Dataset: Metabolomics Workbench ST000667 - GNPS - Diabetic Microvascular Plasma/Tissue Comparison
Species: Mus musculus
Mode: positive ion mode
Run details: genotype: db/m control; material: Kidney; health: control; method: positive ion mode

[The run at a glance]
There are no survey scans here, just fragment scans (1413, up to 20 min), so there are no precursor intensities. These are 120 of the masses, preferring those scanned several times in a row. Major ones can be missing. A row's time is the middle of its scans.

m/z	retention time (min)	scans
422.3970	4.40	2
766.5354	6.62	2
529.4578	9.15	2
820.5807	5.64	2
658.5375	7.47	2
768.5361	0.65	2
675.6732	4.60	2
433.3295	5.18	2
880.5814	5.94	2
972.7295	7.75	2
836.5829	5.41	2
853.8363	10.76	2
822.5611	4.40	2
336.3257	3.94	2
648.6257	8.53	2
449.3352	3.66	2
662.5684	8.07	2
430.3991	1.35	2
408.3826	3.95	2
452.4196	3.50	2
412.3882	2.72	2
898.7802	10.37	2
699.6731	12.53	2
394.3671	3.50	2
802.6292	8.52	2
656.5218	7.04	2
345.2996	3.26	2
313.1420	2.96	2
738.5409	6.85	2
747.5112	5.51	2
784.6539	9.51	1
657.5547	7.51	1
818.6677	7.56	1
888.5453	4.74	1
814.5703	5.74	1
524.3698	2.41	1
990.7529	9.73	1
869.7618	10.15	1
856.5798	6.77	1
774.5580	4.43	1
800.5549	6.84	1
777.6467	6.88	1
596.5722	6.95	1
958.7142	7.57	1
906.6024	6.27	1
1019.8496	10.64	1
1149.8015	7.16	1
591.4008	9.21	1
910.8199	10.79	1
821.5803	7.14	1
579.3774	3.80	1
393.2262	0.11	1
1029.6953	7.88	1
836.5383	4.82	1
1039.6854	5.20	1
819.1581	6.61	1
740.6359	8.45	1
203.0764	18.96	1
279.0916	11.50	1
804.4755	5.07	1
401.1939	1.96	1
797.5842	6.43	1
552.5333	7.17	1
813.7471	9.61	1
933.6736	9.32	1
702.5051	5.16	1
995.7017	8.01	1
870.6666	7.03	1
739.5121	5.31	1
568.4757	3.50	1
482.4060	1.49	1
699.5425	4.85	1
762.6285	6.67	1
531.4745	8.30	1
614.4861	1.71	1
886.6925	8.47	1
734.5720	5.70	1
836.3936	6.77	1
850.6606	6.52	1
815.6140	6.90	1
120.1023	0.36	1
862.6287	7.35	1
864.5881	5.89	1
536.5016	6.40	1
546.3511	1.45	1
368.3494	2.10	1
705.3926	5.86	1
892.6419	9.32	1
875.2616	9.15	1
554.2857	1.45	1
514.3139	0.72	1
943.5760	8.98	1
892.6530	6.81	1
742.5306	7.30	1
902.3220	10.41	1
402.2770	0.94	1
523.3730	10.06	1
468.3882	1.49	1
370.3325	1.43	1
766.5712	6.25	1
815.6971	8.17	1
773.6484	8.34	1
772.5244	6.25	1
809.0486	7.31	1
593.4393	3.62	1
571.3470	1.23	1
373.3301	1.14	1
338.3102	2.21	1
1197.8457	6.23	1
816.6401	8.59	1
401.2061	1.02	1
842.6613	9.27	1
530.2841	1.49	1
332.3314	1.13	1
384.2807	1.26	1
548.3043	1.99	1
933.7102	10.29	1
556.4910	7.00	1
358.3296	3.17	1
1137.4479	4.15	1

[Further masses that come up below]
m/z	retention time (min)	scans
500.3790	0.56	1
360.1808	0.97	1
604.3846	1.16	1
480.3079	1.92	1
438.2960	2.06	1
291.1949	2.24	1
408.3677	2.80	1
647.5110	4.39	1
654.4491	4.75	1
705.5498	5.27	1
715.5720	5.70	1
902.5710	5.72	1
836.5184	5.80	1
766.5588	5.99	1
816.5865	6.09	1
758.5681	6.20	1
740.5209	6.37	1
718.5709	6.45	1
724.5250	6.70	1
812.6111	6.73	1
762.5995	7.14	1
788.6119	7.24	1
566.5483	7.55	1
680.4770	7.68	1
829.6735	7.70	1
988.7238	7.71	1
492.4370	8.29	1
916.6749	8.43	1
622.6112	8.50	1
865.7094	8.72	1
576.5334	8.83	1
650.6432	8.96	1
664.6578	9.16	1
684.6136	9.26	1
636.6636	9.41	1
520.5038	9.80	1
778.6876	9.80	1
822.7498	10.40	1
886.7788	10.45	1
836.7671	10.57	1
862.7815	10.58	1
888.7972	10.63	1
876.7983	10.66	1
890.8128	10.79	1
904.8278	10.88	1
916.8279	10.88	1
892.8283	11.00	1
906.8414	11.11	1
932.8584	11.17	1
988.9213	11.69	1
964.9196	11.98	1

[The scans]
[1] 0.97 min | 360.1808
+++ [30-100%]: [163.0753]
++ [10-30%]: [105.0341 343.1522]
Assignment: Tentatively Di(propylene glycol) dibenzoate, CC(COCC(C)OC(=O)c1ccccc1)OC(=O)c1ccccc1 or a related isomer (C20H22O5, [M+NH4]+). Confidence 0.58.
Candidates for C20H22O5 [M+NH4]+, with the chance of each: Di(propylene glycol) dibenzoate, CC(COCC(C)OC(=O)c1ccccc1)OC(=O)c1ccccc1 (40%); 3-(3-benzoyloxypropoxy)propyl benzoate, O=C(OCCCOCCCOC(=O)c1ccccc1)c1ccccc1 (8%); 2-(2-benzoyloxypropoxy)propyl benzoate, CC(COC(=O)c1ccccc1)OCC(C)OC(=O)c1ccccc1 (4%); 2-(1-benzoyloxypropan-2-yloxy)propyl benzoate, CC(COC(=O)c1ccccc1)OC(C)COC(=O)c1ccccc1 (3%); not listed (45%)

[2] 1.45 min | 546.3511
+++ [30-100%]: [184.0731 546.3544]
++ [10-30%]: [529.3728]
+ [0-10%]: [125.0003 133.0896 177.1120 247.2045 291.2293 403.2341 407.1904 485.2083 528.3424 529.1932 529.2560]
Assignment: Neutral losses: H2O to 528.3424. A weak lead: LPC 20:3, C28H52NO7P, [M+H]+. A better scan would help confirm this. Confidence 0.53.

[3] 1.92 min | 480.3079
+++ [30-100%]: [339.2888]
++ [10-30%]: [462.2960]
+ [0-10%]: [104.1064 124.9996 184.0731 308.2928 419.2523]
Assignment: Lipid: LPE 18:1 (C23H46NO7P, [M+H]+).

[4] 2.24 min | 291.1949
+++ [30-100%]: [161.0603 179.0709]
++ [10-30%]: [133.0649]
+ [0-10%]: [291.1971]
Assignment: Octinoxate, C18H26O3, [M+H]+, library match (level 2). SMILES CCCCC(CC)COC(=O)C=Cc1ccc(OC)cc1. (Phenylpropanoids and polyketides / Cinnamic acids and derivatives)

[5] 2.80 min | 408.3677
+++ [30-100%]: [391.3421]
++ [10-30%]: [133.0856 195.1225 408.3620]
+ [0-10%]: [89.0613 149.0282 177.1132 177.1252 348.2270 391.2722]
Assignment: Neutral losses: NH3 to 391.3421. Tentatively 2-[2-[2-(2-tetradecoxyethoxy)ethoxy]ethoxy]ethanol, CCCCCCCCCCCCCCOCCOCCOCCOCCO or a related isomer (C22H46O5, [M+NH4]+). Confidence 0.60. Likely class: Organooxygen compounds.

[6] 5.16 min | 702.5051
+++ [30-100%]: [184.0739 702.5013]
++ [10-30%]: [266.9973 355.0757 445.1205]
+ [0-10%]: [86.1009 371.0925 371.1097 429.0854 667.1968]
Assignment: phosphatidylcholine; PC 30:2; C38H72NO8P; [M+H]+.

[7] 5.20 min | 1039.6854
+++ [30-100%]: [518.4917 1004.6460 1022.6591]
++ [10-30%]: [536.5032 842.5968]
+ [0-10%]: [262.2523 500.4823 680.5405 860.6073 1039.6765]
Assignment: Tentatively CCCCCCCCCC=CCCC=CC(O)C(COC1OC(CO)C(OC2OC(CO)C(OC3OC(CO)C(O)C(O)C3O)C(O)C2O)C(O)C1O)NC(=O)CCCCCCCCCCCCCCC or a related isomer (C52H95NO18, [M+NH4]+). Confidence 0.52. Likely class: Sphingolipids.
Candidates for C52H95NO18 [M+NH4]+, with the chance of each: CCCCCCCCCC=CCCC=CC(O)C(COC1OC(CO)C(OC2OC(CO)C(OC3OC(CO)C(O)C(O)C3O)C(O)C2O)C(O)C1O)NC(=O)CCCCCCCCCCCCCCC (28%); iGb3Cer d18:0/16:2, CCCC=CCC=CCCCCCCCC(=O)NC(COC1OC(CO)C(OC2OC(CO)C(O)C(OC3OC(CO)C(O)C(O)C3O)C2O)C(O)C1O)C(O)CCCCCCCCCCCCCCC (8%); not listed (64%)

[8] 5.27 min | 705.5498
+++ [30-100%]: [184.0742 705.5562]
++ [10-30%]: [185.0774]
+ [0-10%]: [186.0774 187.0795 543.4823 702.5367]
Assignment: A weak lead: SM 33:1;O3, C38H77N2O7P, [M+H]+. Confidence 0.58.

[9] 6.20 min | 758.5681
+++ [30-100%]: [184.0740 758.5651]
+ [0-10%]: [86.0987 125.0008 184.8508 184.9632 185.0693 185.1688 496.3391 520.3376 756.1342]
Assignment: Level 3: PC 34:2 | C42H80NO8P | [M+H]+.

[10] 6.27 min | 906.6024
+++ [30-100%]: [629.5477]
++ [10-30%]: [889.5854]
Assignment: PI 38:3, C47H85O13P, [M+NH4]+; phosphatidylinositol by its class-specific fragments.

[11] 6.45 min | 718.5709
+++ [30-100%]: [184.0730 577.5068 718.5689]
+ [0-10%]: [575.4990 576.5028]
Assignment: Lipid: PC O-32:1 (C40H80NO7P, [M+H]+). Sum composition; the individual chains are not resolved.

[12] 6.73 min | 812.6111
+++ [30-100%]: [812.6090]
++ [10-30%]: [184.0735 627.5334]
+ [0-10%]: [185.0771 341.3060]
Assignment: [M+H]+ of PC 38:3, C46H86NO8P (rule-based lipid annotation).

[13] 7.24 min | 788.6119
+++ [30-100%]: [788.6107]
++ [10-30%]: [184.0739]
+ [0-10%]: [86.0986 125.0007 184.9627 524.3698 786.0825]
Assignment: [M+H]+ of PC 36:1, C44H86NO8P (rule-based lipid annotation).

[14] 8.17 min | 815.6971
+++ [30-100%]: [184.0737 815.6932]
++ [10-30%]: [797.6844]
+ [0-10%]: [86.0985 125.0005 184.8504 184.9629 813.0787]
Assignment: sphingomyelin; SM 42:1;O2; C47H95N2O6P; [M+H]+.

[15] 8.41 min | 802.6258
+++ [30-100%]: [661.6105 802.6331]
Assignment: phosphatidylethanolamine; PE 40:1; C45H88NO8P; [M+H]+.

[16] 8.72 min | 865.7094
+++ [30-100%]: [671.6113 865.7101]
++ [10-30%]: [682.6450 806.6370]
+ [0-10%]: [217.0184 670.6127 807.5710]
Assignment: Neutral losses: C3H9N to 806.6370. Likely the lipid SM 44:1;O2 (C49H99N2O6P, [M+Na]+). This ion alone may not settle the call. Confidence 0.85.

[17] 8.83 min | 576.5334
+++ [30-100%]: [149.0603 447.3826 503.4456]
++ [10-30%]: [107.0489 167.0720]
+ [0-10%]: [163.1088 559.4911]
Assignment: Tentatively icosyl 3-(3,5-ditert-butyl-4-hydroxyphenyl)propanoate, CCCCCCCCCCCCCCCCCCCCOC(=O)CCc1cc(C(C)(C)C)c(O)c(C(C)(C)C)c1 or a related isomer (C37H66O3, [M+NH4]+). Confidence 0.55. Likely class: Fatty Acyls.

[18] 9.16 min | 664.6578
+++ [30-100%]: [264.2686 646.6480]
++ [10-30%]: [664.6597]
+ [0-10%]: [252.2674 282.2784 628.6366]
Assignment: The fragments point to ceramide: Cer 18:1;O2/25:0, C43H85NO3, [M+H]+.

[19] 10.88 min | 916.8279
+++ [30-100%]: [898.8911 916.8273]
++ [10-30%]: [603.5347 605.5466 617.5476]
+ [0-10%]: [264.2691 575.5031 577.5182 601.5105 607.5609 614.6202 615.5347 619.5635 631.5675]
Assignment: triacylglycerol; TG 55:3; C58H106O6; [M+NH4]+.

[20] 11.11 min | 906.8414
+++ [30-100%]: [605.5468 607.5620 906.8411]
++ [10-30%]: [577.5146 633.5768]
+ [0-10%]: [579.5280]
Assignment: Lipid: TG 54:1 (C57H108O6, [M+NH4]+).

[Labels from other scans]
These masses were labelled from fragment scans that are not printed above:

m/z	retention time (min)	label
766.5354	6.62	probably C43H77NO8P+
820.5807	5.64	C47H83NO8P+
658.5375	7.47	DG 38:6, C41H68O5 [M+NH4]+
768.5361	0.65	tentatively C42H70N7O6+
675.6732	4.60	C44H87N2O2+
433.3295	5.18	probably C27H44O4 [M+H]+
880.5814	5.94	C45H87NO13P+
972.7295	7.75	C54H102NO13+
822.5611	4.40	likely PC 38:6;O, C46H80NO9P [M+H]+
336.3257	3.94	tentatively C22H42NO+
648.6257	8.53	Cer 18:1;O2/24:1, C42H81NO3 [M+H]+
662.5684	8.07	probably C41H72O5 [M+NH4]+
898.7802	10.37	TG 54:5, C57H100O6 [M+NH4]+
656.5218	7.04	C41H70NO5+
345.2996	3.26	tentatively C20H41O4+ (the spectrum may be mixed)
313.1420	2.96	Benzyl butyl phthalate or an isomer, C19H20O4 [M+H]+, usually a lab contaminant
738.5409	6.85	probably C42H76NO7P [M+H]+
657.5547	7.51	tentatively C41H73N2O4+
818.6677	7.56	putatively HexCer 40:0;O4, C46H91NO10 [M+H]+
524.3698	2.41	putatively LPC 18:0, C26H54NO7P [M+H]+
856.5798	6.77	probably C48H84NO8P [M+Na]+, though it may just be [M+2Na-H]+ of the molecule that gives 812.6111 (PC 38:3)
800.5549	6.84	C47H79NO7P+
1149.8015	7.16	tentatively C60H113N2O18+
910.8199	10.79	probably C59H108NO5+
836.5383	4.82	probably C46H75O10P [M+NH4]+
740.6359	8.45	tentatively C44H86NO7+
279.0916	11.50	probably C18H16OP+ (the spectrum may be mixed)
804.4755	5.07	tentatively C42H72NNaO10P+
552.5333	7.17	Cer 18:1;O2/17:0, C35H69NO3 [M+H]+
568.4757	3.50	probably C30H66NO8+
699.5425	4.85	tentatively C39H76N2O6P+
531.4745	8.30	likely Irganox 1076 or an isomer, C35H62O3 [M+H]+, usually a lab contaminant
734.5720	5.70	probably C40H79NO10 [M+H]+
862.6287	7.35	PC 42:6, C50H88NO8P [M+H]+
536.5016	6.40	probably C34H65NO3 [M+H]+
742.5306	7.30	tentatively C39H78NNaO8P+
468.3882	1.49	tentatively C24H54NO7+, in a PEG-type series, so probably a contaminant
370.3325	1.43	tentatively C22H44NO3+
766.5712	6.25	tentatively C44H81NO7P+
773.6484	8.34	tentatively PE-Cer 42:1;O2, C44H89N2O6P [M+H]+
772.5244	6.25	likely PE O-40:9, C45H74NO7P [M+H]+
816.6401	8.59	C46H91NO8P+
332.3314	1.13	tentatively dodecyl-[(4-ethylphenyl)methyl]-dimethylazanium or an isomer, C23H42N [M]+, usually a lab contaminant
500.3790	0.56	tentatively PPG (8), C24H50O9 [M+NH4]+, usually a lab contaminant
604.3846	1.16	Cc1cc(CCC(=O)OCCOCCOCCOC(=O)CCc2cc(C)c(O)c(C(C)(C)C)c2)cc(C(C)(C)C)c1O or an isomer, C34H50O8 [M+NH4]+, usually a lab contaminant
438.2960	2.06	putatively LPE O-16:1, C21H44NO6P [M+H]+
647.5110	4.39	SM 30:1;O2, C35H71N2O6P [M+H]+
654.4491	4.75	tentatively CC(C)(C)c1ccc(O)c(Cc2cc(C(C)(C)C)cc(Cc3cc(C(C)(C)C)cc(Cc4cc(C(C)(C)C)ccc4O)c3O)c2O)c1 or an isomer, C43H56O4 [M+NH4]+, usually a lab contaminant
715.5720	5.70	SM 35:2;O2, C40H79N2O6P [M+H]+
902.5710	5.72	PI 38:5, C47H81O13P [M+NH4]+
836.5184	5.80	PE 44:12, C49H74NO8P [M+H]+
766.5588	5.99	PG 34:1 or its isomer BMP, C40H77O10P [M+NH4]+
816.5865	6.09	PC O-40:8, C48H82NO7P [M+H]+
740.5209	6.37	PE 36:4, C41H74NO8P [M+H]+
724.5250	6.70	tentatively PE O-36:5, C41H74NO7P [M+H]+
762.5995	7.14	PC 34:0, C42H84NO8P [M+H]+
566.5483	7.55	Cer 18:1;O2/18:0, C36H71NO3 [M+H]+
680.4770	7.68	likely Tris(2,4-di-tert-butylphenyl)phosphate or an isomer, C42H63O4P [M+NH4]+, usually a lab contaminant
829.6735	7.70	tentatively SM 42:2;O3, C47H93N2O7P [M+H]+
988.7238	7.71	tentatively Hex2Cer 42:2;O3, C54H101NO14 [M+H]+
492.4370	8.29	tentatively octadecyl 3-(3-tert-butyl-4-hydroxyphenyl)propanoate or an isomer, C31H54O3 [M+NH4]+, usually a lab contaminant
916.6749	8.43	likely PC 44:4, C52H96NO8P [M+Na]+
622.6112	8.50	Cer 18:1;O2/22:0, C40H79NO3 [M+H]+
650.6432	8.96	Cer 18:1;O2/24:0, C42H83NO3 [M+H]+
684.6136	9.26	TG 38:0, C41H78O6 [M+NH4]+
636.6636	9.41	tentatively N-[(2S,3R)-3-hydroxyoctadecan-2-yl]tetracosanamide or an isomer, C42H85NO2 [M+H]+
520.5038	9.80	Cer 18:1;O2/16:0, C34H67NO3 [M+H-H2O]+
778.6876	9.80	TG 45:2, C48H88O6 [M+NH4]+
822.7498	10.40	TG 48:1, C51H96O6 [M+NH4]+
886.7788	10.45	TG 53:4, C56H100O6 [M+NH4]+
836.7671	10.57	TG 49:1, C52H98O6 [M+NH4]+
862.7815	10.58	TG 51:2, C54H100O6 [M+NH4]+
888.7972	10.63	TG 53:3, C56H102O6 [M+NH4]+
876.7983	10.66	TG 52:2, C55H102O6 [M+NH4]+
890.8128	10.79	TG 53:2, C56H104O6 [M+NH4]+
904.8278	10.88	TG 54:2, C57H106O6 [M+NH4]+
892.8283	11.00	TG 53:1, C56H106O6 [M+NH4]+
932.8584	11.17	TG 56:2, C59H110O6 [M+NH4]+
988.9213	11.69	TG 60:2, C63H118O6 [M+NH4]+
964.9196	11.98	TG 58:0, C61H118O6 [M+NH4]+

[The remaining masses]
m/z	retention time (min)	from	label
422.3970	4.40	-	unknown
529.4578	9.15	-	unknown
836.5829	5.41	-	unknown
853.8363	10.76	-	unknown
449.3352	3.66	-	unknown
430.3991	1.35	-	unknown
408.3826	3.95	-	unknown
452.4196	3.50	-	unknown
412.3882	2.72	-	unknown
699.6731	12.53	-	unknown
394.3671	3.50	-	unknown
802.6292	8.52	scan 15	PE 40:1, C45H88NO8P [M+H]+
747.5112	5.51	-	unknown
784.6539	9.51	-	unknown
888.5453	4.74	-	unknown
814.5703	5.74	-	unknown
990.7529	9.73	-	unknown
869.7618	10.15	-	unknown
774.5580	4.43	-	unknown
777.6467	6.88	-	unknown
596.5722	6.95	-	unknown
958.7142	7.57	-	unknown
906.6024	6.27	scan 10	PI 38:3, C47H85O13P [M+NH4]+
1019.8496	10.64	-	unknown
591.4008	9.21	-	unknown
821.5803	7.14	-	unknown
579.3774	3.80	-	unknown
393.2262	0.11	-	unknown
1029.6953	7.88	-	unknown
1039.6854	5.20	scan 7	tentatively CCCCCCCCCC=CCCC=CC(O)C(COC1OC(CO)C(OC2OC(CO)C(OC3OC(CO)C(O)C(O)C3O)C(O)C2O)C(O)C1O)NC(=O)CCCCCCCCCCCCCCC or an isomer, C52H95NO18 [M+NH4]+
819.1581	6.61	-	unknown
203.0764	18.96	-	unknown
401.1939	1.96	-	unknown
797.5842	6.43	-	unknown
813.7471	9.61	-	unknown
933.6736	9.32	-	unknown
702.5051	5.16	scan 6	PC 30:2, C38H72NO8P [M+H]+
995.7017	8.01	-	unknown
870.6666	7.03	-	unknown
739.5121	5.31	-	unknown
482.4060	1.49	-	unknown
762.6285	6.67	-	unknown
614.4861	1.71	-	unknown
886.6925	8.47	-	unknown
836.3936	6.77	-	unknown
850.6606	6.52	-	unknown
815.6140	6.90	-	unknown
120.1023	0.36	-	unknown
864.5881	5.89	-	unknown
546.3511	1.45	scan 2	tentatively LPC 20:3, C28H52NO7P [M+H]+
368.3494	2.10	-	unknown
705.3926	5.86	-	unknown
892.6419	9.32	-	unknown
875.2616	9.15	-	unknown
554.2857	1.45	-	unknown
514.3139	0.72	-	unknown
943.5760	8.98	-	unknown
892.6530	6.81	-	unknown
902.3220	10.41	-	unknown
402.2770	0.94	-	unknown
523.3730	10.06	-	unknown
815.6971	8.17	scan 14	SM 42:1;O2, C47H95N2O6P [M+H]+
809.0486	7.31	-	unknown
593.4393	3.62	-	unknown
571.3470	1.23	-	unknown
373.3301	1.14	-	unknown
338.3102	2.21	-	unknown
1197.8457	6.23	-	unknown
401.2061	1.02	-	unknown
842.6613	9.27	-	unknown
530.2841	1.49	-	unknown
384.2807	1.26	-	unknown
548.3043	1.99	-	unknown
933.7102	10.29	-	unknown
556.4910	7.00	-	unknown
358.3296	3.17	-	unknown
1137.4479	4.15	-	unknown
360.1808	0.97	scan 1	tentatively Di(propylene glycol) dibenzoate or an isomer, C20H22O5 [M+NH4]+, usually a lab contaminant
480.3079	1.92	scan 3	LPE 18:1, C23H46NO7P [M+H]+
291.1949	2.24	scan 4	putatively Octinoxate, C18H26O3 [M+H]+, usually a lab contaminant
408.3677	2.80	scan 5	tentatively 2-[2-[2-(2-tetradecoxyethoxy)ethoxy]ethoxy]ethanol or an isomer, C22H46O5 [M+NH4]+, usually a lab contaminant
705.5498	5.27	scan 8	tentatively SM 33:1;O3, C38H77N2O7P [M+H]+
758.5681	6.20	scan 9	PC 34:2, C42H80NO8P [M+H]+
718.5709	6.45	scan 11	PC O-32:1, C40H80NO7P [M+H]+
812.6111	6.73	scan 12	PC 38:3, C46H86NO8P [M+H]+
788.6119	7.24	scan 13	PC 36:1, C44H86NO8P [M+H]+
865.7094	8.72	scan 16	likely SM 44:1;O2, C49H99N2O6P [M+Na]+
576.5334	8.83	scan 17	tentatively icosyl 3-(3,5-ditert-butyl-4-hydroxyphenyl)propanoate or an isomer, C37H66O3 [M+NH4]+, usually a lab contaminant
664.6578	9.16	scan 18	Cer 18:1;O2/25:0, C43H85NO3 [M+H]+
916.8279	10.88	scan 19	TG 55:3, C58H106O6 [M+NH4]+
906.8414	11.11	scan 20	TG 54:1, C57H108O6 [M+NH4]+

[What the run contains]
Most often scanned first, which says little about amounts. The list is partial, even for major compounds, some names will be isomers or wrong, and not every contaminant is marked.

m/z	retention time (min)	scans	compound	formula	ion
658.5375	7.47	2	DG 38:6	C41H68O5	[M+NH4]+
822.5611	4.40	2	likely PC 38:6;O	C46H80NO9P	[M+H]+
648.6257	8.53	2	Cer 18:1;O2/24:1	C42H81NO3	[M+H]+
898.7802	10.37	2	TG 54:5	C57H100O6	[M+NH4]+
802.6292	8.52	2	PE 40:1	C45H88NO8P	[M+H]+
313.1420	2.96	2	Benzyl butyl phthalate or an isomer, usually a lab contaminant	C19H20O4	[M+H]+
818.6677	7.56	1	putatively HexCer 40:0;O4	C46H91NO10	[M+H]+
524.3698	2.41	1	putatively LPC 18:0	C26H54NO7P	[M+H]+
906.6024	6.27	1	PI 38:3	C47H85O13P	[M+NH4]+
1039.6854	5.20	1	tentatively CCCCCCCCCC=CCCC=CC(O)C(COC1OC(CO)C(OC2OC(CO)C(OC3OC(CO)C(O)C(O)C3O)C(O)C2O)C(O)C1O)NC(=O)CCCCCCCCCCCCCCC or an isomer	C52H95NO18	[M+NH4]+
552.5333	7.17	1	Cer 18:1;O2/17:0	C35H69NO3	[M+H]+
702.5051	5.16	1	PC 30:2	C38H72NO8P	[M+H]+
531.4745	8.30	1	likely Irganox 1076 or an isomer, usually a lab contaminant	C35H62O3	[M+H]+
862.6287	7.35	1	PC 42:6	C50H88NO8P	[M+H]+
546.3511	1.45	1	tentatively LPC 20:3	C28H52NO7P	[M+H]+
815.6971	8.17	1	SM 42:1;O2	C47H95N2O6P	[M+H]+
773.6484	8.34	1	tentatively PE-Cer 42:1;O2	C44H89N2O6P	[M+H]+
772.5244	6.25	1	likely PE O-40:9	C45H74NO7P	[M+H]+
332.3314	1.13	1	tentatively dodecyl-[(4-ethylphenyl)methyl]-dimethylazanium or an isomer, usually a lab contaminant	C23H42N	[M]+
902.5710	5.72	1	PI 38:5	C47H81O13P	[M+NH4]+
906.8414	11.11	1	TG 54:1	C57H108O6	[M+NH4]+
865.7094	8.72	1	likely SM 44:1;O2	C49H99N2O6P	[M+Na]+
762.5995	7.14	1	PC 34:0	C42H84NO8P	[M+H]+
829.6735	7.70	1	tentatively SM 42:2;O3	C47H93N2O7P	[M+H]+
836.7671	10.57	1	TG 49:1	C52H98O6	[M+NH4]+
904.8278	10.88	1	TG 54:2	C57H106O6	[M+NH4]+
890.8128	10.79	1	TG 53:2	C56H104O6	[M+NH4]+
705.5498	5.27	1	tentatively SM 33:1;O3	C38H77N2O7P	[M+H]+
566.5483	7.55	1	Cer 18:1;O2/18:0	C36H71NO3	[M+H]+
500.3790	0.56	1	tentatively PPG (8), usually a lab contaminant	C24H50O9	[M+NH4]+
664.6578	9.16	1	Cer 18:1;O2/25:0	C43H85NO3	[M+H]+
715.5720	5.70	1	SM 35:2;O2	C40H79N2O6P	[M+H]+
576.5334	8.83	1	tentatively icosyl 3-(3,5-ditert-butyl-4-hydroxyphenyl)propanoate or an isomer, usually a lab contaminant	C37H66O3	[M+NH4]+
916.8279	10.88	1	TG 55:3	C58H106O6	[M+NH4]+
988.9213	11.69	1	TG 60:2	C63H118O6	[M+NH4]+
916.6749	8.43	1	likely PC 44:4	C52H96NO8P	[M+Na]+
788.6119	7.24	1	PC 36:1	C44H86NO8P	[M+H]+
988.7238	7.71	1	tentatively Hex2Cer 42:2;O3	C54H101NO14	[M+H]+
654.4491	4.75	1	tentatively CC(C)(C)c1ccc(O)c(Cc2cc(C(C)(C)C)cc(Cc3cc(C(C)(C)C)cc(Cc4cc(C(C)(C)C)ccc4O)c3O)c2O)c1 or an isomer, usually a lab contaminant	C43H56O4	[M+NH4]+
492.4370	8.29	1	tentatively octadecyl 3-(3-tert-butyl-4-hydroxyphenyl)propanoate or an isomer, usually a lab contaminant	C31H54O3	[M+NH4]+
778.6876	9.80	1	TG 45:2	C48H88O6	[M+NH4]+
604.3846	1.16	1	Cc1cc(CCC(=O)OCCOCCOCCOC(=O)CCc2cc(C)c(O)c(C(C)(C)C)c2)cc(C(C)(C)C)c1O or an isomer, usually a lab contaminant	C34H50O8	[M+NH4]+
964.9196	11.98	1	TG 58:0	C61H118O6	[M+NH4]+
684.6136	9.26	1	TG 38:0	C41H78O6	[M+NH4]+
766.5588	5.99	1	PG 34:1 or its isomer BMP	C40H77O10P	[M+NH4]+
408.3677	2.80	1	tentatively 2-[2-[2-(2-tetradecoxyethoxy)ethoxy]ethoxy]ethanol or an isomer, usually a lab contaminant	C22H46O5	[M+NH4]+
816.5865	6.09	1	PC O-40:8	C48H82NO7P	[M+H]+
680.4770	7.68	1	likely Tris(2,4-di-tert-butylphenyl)phosphate or an isomer, usually a lab contaminant	C42H63O4P	[M+NH4]+
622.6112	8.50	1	Cer 18:1;O2/22:0	C40H79NO3	[M+H]+
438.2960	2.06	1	putatively LPE O-16:1	C21H44NO6P	[M+H]+
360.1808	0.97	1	tentatively Di(propylene glycol) dibenzoate or an isomer, usually a lab contaminant	C20H22O5	[M+NH4]+
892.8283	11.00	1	TG 53:1	C56H106O6	[M+NH4]+
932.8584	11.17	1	TG 56:2	C59H110O6	[M+NH4]+
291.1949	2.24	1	putatively Octinoxate, usually a lab contaminant	C18H26O3	[M+H]+
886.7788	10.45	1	TG 53:4	C56H100O6	[M+NH4]+
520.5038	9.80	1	Cer 18:1;O2/16:0	C34H67NO3	[M+H-H2O]+
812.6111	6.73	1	PC 38:3	C46H86NO8P	[M+H]+
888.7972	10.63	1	TG 53:3	C56H102O6	[M+NH4]+
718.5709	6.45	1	PC O-32:1	C40H80NO7P	[M+H]+
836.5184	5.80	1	PE 44:12	C49H74NO8P	[M+H]+
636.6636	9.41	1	tentatively N-[(2S,3R)-3-hydroxyoctadecan-2-yl]tetracosanamide or an isomer	C42H85NO2	[M+H]+
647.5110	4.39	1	SM 30:1;O2	C35H71N2O6P	[M+H]+
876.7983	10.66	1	TG 52:2	C55H102O6	[M+NH4]+
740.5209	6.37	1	PE 36:4	C41H74NO8P	[M+H]+
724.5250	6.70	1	tentatively PE O-36:5	C41H74NO7P	[M+H]+
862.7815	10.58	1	TG 51:2	C54H100O6	[M+NH4]+
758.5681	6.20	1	PC 34:2	C42H80NO8P	[M+H]+
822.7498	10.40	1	TG 48:1	C51H96O6	[M+NH4]+
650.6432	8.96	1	Cer 18:1;O2/24:0	C42H83NO3	[M+H]+
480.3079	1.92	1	LPE 18:1	C23H46NO7P	[M+H]+